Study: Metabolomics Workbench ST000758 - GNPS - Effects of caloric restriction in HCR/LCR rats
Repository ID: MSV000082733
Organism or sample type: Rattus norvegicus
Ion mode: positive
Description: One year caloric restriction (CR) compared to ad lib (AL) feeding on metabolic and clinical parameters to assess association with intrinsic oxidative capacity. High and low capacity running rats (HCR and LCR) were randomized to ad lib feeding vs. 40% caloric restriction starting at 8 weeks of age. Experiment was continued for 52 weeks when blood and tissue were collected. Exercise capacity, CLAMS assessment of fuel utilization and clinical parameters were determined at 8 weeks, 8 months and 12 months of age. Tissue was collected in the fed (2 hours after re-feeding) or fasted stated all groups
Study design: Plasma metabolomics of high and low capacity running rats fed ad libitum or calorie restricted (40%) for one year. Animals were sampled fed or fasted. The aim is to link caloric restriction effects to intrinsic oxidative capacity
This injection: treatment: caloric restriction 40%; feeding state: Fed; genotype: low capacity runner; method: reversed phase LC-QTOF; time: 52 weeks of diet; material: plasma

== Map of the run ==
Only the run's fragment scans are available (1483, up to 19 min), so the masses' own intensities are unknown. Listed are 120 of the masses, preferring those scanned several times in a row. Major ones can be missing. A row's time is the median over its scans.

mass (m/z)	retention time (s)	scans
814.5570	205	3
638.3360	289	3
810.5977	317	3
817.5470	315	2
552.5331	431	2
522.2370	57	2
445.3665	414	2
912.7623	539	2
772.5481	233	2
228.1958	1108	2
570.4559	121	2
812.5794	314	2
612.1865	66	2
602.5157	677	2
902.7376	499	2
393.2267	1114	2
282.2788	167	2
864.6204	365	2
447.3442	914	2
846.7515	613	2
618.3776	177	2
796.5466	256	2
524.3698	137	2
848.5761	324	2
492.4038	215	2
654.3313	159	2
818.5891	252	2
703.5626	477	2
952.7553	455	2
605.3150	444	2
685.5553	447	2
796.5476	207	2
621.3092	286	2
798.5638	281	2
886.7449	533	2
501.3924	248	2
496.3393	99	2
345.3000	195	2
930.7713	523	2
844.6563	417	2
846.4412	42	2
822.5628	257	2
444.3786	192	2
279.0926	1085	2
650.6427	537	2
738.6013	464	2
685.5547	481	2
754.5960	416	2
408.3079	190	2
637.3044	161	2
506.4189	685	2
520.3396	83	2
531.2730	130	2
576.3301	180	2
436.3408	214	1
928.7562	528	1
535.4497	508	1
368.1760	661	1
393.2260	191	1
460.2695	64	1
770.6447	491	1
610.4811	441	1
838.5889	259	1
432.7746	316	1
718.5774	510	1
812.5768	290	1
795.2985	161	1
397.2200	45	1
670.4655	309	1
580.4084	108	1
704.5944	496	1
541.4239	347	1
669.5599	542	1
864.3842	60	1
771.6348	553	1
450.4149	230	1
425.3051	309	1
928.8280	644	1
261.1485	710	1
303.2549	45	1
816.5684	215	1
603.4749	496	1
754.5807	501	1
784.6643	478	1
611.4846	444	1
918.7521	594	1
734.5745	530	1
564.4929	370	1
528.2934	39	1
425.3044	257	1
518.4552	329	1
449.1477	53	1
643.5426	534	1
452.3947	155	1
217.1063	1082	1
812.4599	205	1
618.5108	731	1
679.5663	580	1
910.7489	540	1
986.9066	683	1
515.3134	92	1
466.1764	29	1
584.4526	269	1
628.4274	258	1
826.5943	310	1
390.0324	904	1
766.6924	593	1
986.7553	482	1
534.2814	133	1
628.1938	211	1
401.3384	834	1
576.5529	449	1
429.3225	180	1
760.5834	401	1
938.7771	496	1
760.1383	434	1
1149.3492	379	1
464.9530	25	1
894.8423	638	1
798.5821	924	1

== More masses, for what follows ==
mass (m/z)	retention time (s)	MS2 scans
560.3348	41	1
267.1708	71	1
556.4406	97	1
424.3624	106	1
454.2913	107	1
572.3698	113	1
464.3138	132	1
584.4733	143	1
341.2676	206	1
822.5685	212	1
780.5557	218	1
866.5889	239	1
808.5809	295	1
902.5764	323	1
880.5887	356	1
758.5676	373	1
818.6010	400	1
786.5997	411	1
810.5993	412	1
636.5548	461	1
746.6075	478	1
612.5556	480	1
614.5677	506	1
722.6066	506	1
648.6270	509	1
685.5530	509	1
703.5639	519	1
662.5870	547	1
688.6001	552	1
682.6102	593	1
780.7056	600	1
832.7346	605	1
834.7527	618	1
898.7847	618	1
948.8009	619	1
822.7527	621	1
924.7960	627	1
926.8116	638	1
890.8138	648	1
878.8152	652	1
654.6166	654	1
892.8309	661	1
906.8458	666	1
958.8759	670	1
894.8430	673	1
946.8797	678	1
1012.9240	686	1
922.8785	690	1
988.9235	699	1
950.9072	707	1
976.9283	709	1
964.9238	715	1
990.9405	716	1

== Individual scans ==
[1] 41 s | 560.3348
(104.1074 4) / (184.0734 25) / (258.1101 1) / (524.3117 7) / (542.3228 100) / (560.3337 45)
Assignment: Probably LPC 20:4;O, C28H50NO8P, as [M+H]+. A better scan would help confirm this. Confidence 0.75.
Annotated peaks:
- 104.1074 = C5H14NO+
- 184.0734 = C5H15NO4P+
- 524.3117 = C28H47NO6P+ (loss of 2 H2O)
- 542.3228 = C28H49NO7P+ (loss of H2O)
- 560.3337 = C28H51NO8P+ precursor

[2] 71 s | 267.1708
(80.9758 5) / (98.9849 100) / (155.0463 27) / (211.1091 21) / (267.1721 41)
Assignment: Best structure, with high confidence: Tributyl phosphate, CCCCOP(=O)(OCCCC)OCCCC (C12H27O4P, [M+H]+). Confidence 0.92.
Ranked candidates for C12H27O4P [M+H]+:
- 92% Tributyl phosphate, CCCCOP(=O)(OCCCC)OCCCC
- 8% other
Annotated peaks:
- 98.9849 = H4O4P+ (loss of C12H24)
- 155.0463 = C4H12O4P+ (loss of C8H16)
- 211.1091 = C8H20O4P+ (piece *OP(=O)(OCCCC)OCCCC)
- 267.1721 = C12H28O4P+ precursor

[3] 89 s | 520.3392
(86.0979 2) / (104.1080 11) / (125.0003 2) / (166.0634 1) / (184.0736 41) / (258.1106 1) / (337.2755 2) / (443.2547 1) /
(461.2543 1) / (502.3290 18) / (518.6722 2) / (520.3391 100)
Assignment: lysophosphatidylcholine; LPC 18:2; C26H50NO7P; [M+H]+.
Annotated peaks:
- 104.1080 = C5H14NO+
- 125.0003 = C2H6O4P+
- 184.0736 = C5H15NO4P+
- 337.2755 = C21H37O3+ (loss of C5H14NO4P)
- 502.3290 = C26H49NO6P+ (loss of H2O)
- 520.3391 = C26H51NO7P+ precursor

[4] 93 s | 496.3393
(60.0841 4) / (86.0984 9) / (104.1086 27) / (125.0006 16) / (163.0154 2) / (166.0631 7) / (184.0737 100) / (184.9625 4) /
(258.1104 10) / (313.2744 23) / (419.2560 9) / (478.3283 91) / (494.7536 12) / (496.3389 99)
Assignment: Lipid: LPC 16:0 (C24H50NO7P, [M+H]+).
Annotated peaks:
- 125.0006 = C2H6O4P+
- 166.0631 = C5H13NO3P+
- 184.0737 = C5H15NO4P+
- 258.1104 = C8H21NO6P+
- 313.2744 = C19H37O3+ (loss of C5H14NO4P)
- 419.2560 = C21H40O6P+
- 478.3283 = C24H49NO6P+ (loss of H2O)
- 496.3389 = C24H51NO7P+ precursor

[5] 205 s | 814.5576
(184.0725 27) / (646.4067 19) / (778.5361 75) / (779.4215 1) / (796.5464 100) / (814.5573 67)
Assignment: A weak lead: PC O-36:5;O3, C44H80NO10P, [M+H]+. Confidence 0.58.
Annotated peaks:
- 184.0725 = C5H15NO4P+
- 646.4067 = C33H61NO9P+ (loss of C11H20O)
- 778.5361 = C44H77NO8P+ (loss of 2 H2O)
- 796.5464 = C44H79NO9P+ (loss of H2O)
- 814.5573 = C44H81NO10P+ precursor

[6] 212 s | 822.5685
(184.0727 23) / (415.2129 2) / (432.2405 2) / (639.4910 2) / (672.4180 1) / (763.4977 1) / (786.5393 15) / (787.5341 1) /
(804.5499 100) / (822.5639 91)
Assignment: Probably PC 38:6;O, C46H80NO9P, as [M+H]+. Confidence 0.82.
Annotated peaks:
- 184.0727 = C5H15NO4P+
- 786.5393 = C46H77NO7P+ (loss of 2 H2O)
- 804.5499 = C46H79NO8P+ (loss of H2O)
- 822.5639 = C46H81NO9P+ precursor

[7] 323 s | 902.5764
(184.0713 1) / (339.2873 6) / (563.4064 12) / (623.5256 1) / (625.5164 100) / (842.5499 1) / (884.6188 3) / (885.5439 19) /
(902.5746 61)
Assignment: [M+NH4]+ of PI 38:5, C47H81O13P (rule-based lipid annotation).
Annotated peaks:
- 563.4064 = C30H60O7P+
- 902.5746 = C47H85NO13P+ precursor

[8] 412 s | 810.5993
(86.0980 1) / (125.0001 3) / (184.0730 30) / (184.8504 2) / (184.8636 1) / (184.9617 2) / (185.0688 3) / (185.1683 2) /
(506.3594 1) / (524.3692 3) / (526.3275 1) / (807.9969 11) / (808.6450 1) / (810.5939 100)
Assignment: Fragments are those of a phosphatidylcholine. Mass fits PC 38:4, C46H84NO8P, as [M+H]+.
Annotated peaks:
- 125.0001 = C2H6O4P+
- 184.0730 = C5H15NO4P+
- 524.3692 = C26H55NO7P+
- 526.3275 = C28H49NO6P+
- 810.5939 = C46H85NO8P+ precursor

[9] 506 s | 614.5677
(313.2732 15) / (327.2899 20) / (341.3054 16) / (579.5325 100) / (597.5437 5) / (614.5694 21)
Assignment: [M+NH4]+ of DG 34:0, C37H72O5 (rule-based lipid annotation).
Annotated peaks:
- 313.2732 = C19H37O3+
- 327.2899 = C20H39O3+
- 341.3054 = C21H41O3+
- 579.5325 = C37H71O4+ (loss of H2O + NH3)
- 597.5437 = C37H73O5+ (loss of NH3)
- 614.5694 = C37H76NO5+ precursor

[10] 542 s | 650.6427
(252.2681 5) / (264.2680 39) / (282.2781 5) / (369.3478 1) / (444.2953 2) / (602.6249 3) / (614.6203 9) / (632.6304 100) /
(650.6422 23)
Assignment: Lipid: Cer 18:1;O2/24:0 (C42H83NO3, [M+H]+).
Annotated peaks:
- 252.2681 = C17H34N+
- 264.2680 = C18H34N+
- 282.2781 = C18H36NO+
- 614.6203 = C42H80NO+ (loss of 2 H2O)
- 650.6422 = C42H84NO3+ precursor

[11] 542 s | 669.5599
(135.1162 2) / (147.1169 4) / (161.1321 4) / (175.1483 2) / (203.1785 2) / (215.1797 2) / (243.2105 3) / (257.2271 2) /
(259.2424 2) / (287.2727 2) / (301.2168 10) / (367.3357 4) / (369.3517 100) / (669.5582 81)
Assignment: [M+H]+ of C47H72O2; a weak lead is CC(C=CC1=C(C)CCCC1(C)C)=CC=CC(C)=CC(=O)OC1CCC2(C)C(=CCC3C2CCC2(C)C(C(C)CCCC(C)C)CCC32)C1 or something close to it. Confidence 0.51.
Ranked candidates for C47H72O2 [M+H]+:
- 13% CC(C=CC1=C(C)CCCC1(C)C)=CC=CC(C)=CC(=O)OC1CCC2(C)C(=CCC3C2CCC2(C)C(C(C)CCCC(C)C)CCC32)C1
- 11% CC(C=CC1=C(C)CCCC1(C)C)=CC=CC(C)=CC(=O)OC1CCC2(C)C(=CCC3C4CC(C(C)CCCC(C)C)CC4(C)CCC32)C1
- 76% other
Annotated peaks:
- 147.1169 = C11H15+
- 161.1321 = C12H17+
- 301.2168 = C20H29O2+
- 369.3517 = C27H45+
- 669.5582 = C47H73O2+ precursor

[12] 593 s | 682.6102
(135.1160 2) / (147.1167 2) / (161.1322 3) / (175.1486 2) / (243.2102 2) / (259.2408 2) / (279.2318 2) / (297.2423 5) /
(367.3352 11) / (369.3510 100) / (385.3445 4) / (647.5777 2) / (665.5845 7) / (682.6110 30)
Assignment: Lipid CE 18:2;O (C45H76O3, [M+NH4]+); chains and positions are not fixed. Confidence 0.95.
Annotated peaks:
- 297.2423 = C18H33O3+
- 367.3352 = C27H43+
- 369.3510 = C27H45+
- 665.5845 = C45H77O3+ (loss of NH3)
- 682.6110 = C45H80NO3+ precursor

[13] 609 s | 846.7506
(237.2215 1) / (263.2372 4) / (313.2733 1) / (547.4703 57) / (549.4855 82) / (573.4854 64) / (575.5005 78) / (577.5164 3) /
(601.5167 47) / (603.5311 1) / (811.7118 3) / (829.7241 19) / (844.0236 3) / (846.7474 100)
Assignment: triacylglycerol; TG 50:3; C53H96O6; [M+NH4]+.
Annotated peaks:
- 263.2372 = C18H31O+
- 547.4703 = C35H63O4+
- 549.4855 = C35H65O4+
- 573.4854 = C37H65O4+
- 575.5005 = C37H67O4+
- 601.5167 = C39H69O4+
- 829.7241 = C53H97O6+ (loss of NH3)
- 846.7474 = C53H100NO6+ precursor

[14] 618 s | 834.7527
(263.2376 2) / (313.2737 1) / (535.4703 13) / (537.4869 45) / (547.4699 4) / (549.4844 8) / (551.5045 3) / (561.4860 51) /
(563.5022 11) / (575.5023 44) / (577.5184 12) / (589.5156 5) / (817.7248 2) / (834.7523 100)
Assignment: Level 3: TG 49:2 | C52H96O6 | [M+NH4]+.
Annotated peaks:
- 535.4703 = C34H63O4+
- 537.4869 = C34H65O4+
- 547.4699 = C35H63O4+
- 551.5045 = C35H67O4+
- 561.4860 = C36H65O4+
- 563.5022 = C36H67O4+
- 575.5023 = C37H67O4+
- 577.5184 = C37H69O4+
- 834.7523 = C52H100NO6+ precursor

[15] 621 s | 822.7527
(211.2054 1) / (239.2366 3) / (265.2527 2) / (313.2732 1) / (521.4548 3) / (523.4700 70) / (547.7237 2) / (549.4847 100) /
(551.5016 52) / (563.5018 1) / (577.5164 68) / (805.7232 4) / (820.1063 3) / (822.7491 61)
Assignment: Level 3: TG 48:1 | C51H96O6 | [M+NH4]+.
Annotated peaks:
- 523.4700 = C33H63O4+
- 551.5016 = C35H67O4+
- 577.5164 = C37H69O4+
- 822.7491 = C51H100NO6+ precursor

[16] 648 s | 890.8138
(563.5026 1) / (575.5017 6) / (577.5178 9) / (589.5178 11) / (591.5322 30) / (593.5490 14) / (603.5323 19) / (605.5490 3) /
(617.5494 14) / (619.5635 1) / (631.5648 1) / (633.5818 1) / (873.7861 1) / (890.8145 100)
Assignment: Level 3: TG 53:2 | C56H104O6 | [M+NH4]+.
Annotated peaks:
- 575.5017 = C37H67O4+
- 577.5178 = C37H69O4+
- 589.5178 = C38H69O4+
- 591.5322 = C38H71O4+
- 593.5490 = C38H73O4+
- 603.5323 = C39H71O4+
- 605.5490 = C39H73O4+
- 617.5494 = C40H73O4+
- 873.7861 = C56H105O6+ (loss of NH3)
- 890.8145 = C56H108NO6+ precursor

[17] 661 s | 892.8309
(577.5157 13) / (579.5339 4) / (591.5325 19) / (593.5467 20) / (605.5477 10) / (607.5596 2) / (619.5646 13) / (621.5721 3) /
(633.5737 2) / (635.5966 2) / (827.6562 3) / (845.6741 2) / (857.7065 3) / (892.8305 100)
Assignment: [M+NH4]+ of TG 53:1, C56H106O6 (rule-based lipid annotation). Sum composition; the individual chains are not resolved.
Annotated peaks:
- 579.5339 = C37H71O4+
- 591.5325 = C38H71O4+
- 605.5477 = C39H73O4+
- 619.5646 = C40H75O4+
- 635.5966 = C41H79O4+
- 892.8305 = C56H110NO6+ precursor

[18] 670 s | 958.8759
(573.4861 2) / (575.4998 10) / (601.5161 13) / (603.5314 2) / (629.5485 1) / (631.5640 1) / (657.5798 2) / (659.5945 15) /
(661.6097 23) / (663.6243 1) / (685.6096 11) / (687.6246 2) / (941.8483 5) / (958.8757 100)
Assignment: [M+NH4]+ of TG 58:3, C61H112O6 (rule-based lipid annotation).
Annotated peaks:
- 573.4861 = C37H65O4+
- 601.5161 = C39H69O4+
- 657.5798 = C43H77O4+
- 659.5945 = C43H79O4+
- 661.6097 = C43H81O4+
- 685.6096 = C45H81O4+
- 941.8483 = C61H113O6+ (loss of NH3)
- 958.8757 = C61H116NO6+ precursor

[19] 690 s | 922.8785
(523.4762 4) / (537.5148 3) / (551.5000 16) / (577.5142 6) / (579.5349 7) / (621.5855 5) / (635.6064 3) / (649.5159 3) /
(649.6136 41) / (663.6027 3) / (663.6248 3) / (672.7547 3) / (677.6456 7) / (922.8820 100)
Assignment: Level 3: TG 55:0 | C58H112O6 | [M+NH4]+.
Annotated peaks:
- 523.4762 = C33H63O4+
- 579.5349 = C37H71O4+
- 621.5855 = C40H77O4+
- 649.6136 = C42H81O4+
- 677.6456 = C44H85O4+
- 922.8820 = C58H116NO6+ precursor

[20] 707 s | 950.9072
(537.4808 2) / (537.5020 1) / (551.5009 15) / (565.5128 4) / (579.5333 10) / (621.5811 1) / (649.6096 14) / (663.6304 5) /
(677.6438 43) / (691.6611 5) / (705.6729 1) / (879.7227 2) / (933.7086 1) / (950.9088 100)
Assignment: Lipid: TG 57:0 (C60H116O6, [M+NH4]+).
Annotated peaks:
- 551.5009 = C35H67O4+
- 579.5333 = C37H71O4+
- 649.6096 = C42H81O4+
- 663.6304 = C43H83O4+
- 677.6438 = C44H85O4+
- 691.6611 = C45H87O4+
- 950.9088 = C60H120NO6+ precursor

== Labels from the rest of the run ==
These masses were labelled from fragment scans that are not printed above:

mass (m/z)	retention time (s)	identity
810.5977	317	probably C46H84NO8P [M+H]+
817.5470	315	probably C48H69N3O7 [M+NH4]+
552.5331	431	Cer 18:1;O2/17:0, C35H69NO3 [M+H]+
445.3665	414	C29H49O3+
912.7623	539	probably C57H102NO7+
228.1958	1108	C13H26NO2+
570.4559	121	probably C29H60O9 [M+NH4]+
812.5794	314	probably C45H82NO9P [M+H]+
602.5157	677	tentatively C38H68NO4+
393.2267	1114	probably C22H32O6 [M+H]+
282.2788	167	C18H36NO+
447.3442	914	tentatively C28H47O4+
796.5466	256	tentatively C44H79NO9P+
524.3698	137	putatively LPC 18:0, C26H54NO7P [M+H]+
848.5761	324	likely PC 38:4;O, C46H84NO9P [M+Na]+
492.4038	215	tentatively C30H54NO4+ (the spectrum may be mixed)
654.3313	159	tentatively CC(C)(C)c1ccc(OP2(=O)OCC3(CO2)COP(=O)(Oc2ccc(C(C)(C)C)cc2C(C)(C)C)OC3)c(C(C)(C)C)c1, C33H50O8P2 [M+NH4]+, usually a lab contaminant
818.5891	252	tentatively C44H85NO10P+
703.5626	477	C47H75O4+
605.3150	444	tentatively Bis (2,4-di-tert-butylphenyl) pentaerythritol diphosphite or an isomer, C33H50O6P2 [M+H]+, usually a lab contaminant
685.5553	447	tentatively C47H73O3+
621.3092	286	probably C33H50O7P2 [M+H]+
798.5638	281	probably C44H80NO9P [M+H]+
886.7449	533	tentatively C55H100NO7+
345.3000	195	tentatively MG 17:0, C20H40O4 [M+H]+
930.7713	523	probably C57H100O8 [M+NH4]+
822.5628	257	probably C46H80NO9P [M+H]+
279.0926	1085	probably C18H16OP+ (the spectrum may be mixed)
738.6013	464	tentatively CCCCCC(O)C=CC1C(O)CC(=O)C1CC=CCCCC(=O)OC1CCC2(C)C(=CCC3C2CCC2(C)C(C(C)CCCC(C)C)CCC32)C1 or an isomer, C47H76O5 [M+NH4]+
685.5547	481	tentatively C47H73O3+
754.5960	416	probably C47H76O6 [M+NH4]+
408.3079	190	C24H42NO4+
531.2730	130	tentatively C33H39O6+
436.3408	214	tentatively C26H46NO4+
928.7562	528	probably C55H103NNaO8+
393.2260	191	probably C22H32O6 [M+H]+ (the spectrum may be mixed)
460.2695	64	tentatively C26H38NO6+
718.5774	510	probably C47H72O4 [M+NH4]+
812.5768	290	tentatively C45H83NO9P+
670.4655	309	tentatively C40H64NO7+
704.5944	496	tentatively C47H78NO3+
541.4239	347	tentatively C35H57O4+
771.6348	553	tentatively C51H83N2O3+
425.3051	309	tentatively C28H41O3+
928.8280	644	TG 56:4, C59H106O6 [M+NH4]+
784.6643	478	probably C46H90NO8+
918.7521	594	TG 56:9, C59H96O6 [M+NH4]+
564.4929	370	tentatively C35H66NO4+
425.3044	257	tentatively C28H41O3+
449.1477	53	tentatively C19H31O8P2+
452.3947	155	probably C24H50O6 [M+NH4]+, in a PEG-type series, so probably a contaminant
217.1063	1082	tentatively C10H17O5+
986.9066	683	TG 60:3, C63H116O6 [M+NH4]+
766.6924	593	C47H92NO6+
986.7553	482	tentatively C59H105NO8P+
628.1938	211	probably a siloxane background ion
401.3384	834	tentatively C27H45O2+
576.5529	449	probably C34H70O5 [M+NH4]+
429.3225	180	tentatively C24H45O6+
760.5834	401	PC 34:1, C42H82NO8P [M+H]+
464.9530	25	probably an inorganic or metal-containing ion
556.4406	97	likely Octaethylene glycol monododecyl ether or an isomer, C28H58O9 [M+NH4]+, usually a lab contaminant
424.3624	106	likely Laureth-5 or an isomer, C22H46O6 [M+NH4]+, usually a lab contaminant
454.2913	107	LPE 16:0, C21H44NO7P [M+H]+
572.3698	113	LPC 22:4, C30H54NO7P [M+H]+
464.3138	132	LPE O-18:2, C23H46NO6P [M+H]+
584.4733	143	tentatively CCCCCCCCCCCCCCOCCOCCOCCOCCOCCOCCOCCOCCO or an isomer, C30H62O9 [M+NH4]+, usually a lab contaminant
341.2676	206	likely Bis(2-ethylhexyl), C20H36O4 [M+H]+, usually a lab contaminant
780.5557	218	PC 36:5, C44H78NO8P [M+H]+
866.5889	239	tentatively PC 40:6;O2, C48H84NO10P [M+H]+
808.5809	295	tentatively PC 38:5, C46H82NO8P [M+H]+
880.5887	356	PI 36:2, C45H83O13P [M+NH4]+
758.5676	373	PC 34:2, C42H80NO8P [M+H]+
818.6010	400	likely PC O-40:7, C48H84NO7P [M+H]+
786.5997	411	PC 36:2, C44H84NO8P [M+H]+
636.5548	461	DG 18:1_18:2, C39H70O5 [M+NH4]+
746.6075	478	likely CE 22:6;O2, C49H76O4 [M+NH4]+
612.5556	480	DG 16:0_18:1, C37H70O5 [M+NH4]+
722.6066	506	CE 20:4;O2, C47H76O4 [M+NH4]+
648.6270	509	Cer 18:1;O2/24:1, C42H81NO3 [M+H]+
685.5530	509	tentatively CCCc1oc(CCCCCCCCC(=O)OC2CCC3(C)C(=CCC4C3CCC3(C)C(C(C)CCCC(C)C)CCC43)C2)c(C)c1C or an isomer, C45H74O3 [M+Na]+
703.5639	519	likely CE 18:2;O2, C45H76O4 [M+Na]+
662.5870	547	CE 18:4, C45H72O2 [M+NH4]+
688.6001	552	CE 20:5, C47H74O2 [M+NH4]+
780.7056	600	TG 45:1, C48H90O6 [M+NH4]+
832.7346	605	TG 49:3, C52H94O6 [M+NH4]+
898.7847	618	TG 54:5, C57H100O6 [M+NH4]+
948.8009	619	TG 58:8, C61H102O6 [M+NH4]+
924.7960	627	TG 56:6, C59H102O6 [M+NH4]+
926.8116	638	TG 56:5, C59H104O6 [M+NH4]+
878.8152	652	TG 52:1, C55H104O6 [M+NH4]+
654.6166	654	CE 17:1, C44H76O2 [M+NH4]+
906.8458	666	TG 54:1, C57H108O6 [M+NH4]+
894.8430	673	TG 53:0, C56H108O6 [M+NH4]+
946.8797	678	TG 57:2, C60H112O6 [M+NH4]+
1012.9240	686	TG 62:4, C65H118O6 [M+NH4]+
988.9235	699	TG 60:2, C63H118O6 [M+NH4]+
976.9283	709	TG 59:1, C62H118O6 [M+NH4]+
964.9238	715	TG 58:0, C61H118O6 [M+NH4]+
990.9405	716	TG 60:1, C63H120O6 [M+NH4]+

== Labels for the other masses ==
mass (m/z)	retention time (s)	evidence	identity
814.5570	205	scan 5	tentatively PC O-36:5;O3, C44H80NO10P [M+H]+
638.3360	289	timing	probably [M+NH4]+ of the molecule that gives 621.3092 (C33H50O7P2)
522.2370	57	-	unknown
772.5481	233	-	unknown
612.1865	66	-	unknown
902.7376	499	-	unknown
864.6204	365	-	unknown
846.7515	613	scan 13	TG 50:3, C53H96O6 [M+NH4]+
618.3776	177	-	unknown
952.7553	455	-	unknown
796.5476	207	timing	probably [M+H-H2O]+ of the molecule that gives 814.5570 (tentatively PC O-36:5;O3)
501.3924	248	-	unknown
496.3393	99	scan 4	LPC 16:0, C24H50NO7P [M+H]+
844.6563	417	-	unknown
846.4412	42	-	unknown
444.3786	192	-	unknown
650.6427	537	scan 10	Cer 18:1;O2/24:0, C42H83NO3 [M+H]+
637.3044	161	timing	probably [M+H]+ of the molecule that gives 654.3313 (C33H50O8P2), usually a lab contaminant
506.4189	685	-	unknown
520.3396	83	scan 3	LPC 18:2, C26H50NO7P [M+H]+
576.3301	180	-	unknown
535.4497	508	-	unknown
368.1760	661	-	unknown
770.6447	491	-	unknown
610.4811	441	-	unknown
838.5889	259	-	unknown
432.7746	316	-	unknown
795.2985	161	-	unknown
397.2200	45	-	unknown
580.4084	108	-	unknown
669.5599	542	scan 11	tentatively CC(C=CC1=C(C)CCCC1(C)C)=CC=CC(C)=CC(=O)OC1CCC2(C)C(=CCC3C2CCC2(C)C(C(C)CCCC(C)C)CCC32)C1 or an isomer, C47H72O2 [M+H]+
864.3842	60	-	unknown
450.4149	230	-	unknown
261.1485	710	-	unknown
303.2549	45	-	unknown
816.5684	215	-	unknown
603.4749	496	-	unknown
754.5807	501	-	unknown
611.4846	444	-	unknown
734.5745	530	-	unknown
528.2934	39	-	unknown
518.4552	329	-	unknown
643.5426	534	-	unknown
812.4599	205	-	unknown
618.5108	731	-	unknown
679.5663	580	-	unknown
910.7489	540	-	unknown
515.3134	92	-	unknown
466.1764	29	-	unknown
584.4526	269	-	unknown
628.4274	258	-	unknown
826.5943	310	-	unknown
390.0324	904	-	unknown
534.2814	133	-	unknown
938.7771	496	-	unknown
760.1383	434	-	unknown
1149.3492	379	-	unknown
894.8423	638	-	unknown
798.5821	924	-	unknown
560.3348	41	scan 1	likely LPC 20:4;O, C28H50NO8P [M+H]+
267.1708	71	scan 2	Tributyl phosphate, C12H27O4P [M+H]+, usually a lab contaminant
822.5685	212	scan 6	likely PC 38:6;O, C46H80NO9P [M+H]+
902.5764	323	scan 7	PI 38:5, C47H81O13P [M+NH4]+
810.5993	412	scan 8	PC 38:4, C46H84NO8P [M+H]+
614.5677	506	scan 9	DG 34:0, C37H72O5 [M+NH4]+
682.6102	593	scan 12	CE 18:2;O, C45H76O3 [M+NH4]+
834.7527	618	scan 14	TG 49:2, C52H96O6 [M+NH4]+
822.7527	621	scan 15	TG 48:1, C51H96O6 [M+NH4]+
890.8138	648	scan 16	TG 53:2, C56H104O6 [M+NH4]+
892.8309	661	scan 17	TG 53:1, C56H106O6 [M+NH4]+
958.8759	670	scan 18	TG 58:3, C61H112O6 [M+NH4]+
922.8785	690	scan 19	TG 55:0, C58H112O6 [M+NH4]+
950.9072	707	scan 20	TG 57:0, C60H116O6 [M+NH4]+

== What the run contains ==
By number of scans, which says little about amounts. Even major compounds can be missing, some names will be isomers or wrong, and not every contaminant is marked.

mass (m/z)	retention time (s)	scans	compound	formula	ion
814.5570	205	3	tentatively PC O-36:5;O3	C44H80NO10P	[M+H]+
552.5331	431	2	Cer 18:1;O2/17:0	C35H69NO3	[M+H]+
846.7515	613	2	TG 50:3	C53H96O6	[M+NH4]+
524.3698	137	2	putatively LPC 18:0	C26H54NO7P	[M+H]+
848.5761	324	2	likely PC 38:4;O	C46H84NO9P	[M+Na]+
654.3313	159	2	tentatively CC(C)(C)c1ccc(OP2(=O)OCC3(CO2)COP(=O)(Oc2ccc(C(C)(C)C)cc2C(C)(C)C)OC3)c(C(C)(C)C)c1, usually a lab contaminant	C33H50O8P2	[M+NH4]+
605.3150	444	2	tentatively Bis (2,4-di-tert-butylphenyl) pentaerythritol diphosphite or an isomer, usually a lab contaminant	C33H50O6P2	[M+H]+
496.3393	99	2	LPC 16:0	C24H50NO7P	[M+H]+
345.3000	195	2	tentatively MG 17:0	C20H40O4	[M+H]+
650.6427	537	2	Cer 18:1;O2/24:0	C42H83NO3	[M+H]+
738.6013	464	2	tentatively CCCCCC(O)C=CC1C(O)CC(=O)C1CC=CCCCC(=O)OC1CCC2(C)C(=CCC3C2CCC2(C)C(C(C)CCCC(C)C)CCC32)C1 or an isomer	C47H76O5	[M+NH4]+
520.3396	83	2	LPC 18:2	C26H50NO7P	[M+H]+
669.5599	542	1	tentatively CC(C=CC1=C(C)CCCC1(C)C)=CC=CC(C)=CC(=O)OC1CCC2(C)C(=CCC3C2CCC2(C)C(C(C)CCCC(C)C)CCC32)C1 or an isomer	C47H72O2	[M+H]+
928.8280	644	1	TG 56:4	C59H106O6	[M+NH4]+
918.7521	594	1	TG 56:9	C59H96O6	[M+NH4]+
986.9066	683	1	TG 60:3	C63H116O6	[M+NH4]+
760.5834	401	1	PC 34:1	C42H82NO8P	[M+H]+
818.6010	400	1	likely PC O-40:7	C48H84NO7P	[M+H]+
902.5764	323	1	PI 38:5	C47H81O13P	[M+NH4]+
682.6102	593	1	CE 18:2;O	C45H76O3	[M+NH4]+
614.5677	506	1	DG 34:0	C37H72O5	[M+NH4]+
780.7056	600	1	TG 45:1	C48H90O6	[M+NH4]+
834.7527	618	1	TG 49:2	C52H96O6	[M+NH4]+
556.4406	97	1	likely Octaethylene glycol monododecyl ether or an isomer, usually a lab contaminant	C28H58O9	[M+NH4]+
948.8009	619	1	TG 58:8	C61H102O6	[M+NH4]+
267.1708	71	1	Tributyl phosphate, usually a lab contaminant	C12H27O4P	[M+H]+
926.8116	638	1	TG 56:5	C59H104O6	[M+NH4]+
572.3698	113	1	LPC 22:4	C30H54NO7P	[M+H]+
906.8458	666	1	TG 54:1	C57H108O6	[M+NH4]+
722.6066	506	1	CE 20:4;O2	C47H76O4	[M+NH4]+
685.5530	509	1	tentatively CCCc1oc(CCCCCCCCC(=O)OC2CCC3(C)C(=CCC4C3CCC3(C)C(C(C)CCCC(C)C)CCC43)C2)c(C)c1C or an isomer	C45H74O3	[M+Na]+
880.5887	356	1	PI 36:2	C45H83O13P	[M+NH4]+
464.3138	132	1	LPE O-18:2	C23H46NO6P	[M+H]+
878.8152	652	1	TG 52:1	C55H104O6	[M+NH4]+
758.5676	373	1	PC 34:2	C42H80NO8P	[M+H]+
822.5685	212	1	likely PC 38:6;O	C46H80NO9P	[M+H]+
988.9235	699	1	TG 60:2	C63H118O6	[M+NH4]+
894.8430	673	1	TG 53:0	C56H108O6	[M+NH4]+
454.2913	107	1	LPE 16:0	C21H44NO7P	[M+H]+
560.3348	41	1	likely LPC 20:4;O	C28H50NO8P	[M+H]+
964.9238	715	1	TG 58:0	C61H118O6	[M+NH4]+
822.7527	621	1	TG 48:1	C51H96O6	[M+NH4]+
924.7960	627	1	TG 56:6	C59H102O6	[M+NH4]+
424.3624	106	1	likely Laureth-5 or an isomer, usually a lab contaminant	C22H46O6	[M+NH4]+
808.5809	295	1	tentatively PC 38:5	C46H82NO8P	[M+H]+
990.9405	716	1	TG 60:1	C63H120O6	[M+NH4]+
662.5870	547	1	CE 18:4	C45H72O2	[M+NH4]+
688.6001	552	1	CE 20:5	C47H74O2	[M+NH4]+
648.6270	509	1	Cer 18:1;O2/24:1	C42H81NO3	[M+H]+
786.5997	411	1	PC 36:2	C44H84NO8P	[M+H]+
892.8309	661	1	TG 53:1	C56H106O6	[M+NH4]+
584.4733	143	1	tentatively CCCCCCCCCCCCCCOCCOCCOCCOCCOCCOCCOCCOCCO or an isomer, usually a lab contaminant	C30H62O9	[M+NH4]+
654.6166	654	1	CE 17:1	C44H76O2	[M+NH4]+
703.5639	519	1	likely CE 18:2;O2	C45H76O4	[M+Na]+
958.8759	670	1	TG 58:3	C61H112O6	[M+NH4]+
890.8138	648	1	TG 53:2	C56H104O6	[M+NH4]+
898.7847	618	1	TG 54:5	C57H100O6	[M+NH4]+
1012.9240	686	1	TG 62:4	C65H118O6	[M+NH4]+
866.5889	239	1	tentatively PC 40:6;O2	C48H84NO10P	[M+H]+
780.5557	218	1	PC 36:5	C44H78NO8P	[M+H]+
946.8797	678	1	TG 57:2	C60H112O6	[M+NH4]+
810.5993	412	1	PC 38:4	C46H84NO8P	[M+H]+
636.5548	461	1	DG 18:1_18:2	C39H70O5	[M+NH4]+
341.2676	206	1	likely Bis(2-ethylhexyl), usually a lab contaminant	C20H36O4	[M+H]+
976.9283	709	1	TG 59:1	C62H118O6	[M+NH4]+
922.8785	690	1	TG 55:0	C58H112O6	[M+NH4]+
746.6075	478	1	likely CE 22:6;O2	C49H76O4	[M+NH4]+
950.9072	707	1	TG 57:0	C60H116O6	[M+NH4]+
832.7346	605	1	TG 49:3	C52H94O6	[M+NH4]+
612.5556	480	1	DG 16:0_18:1	C37H70O5	[M+NH4]+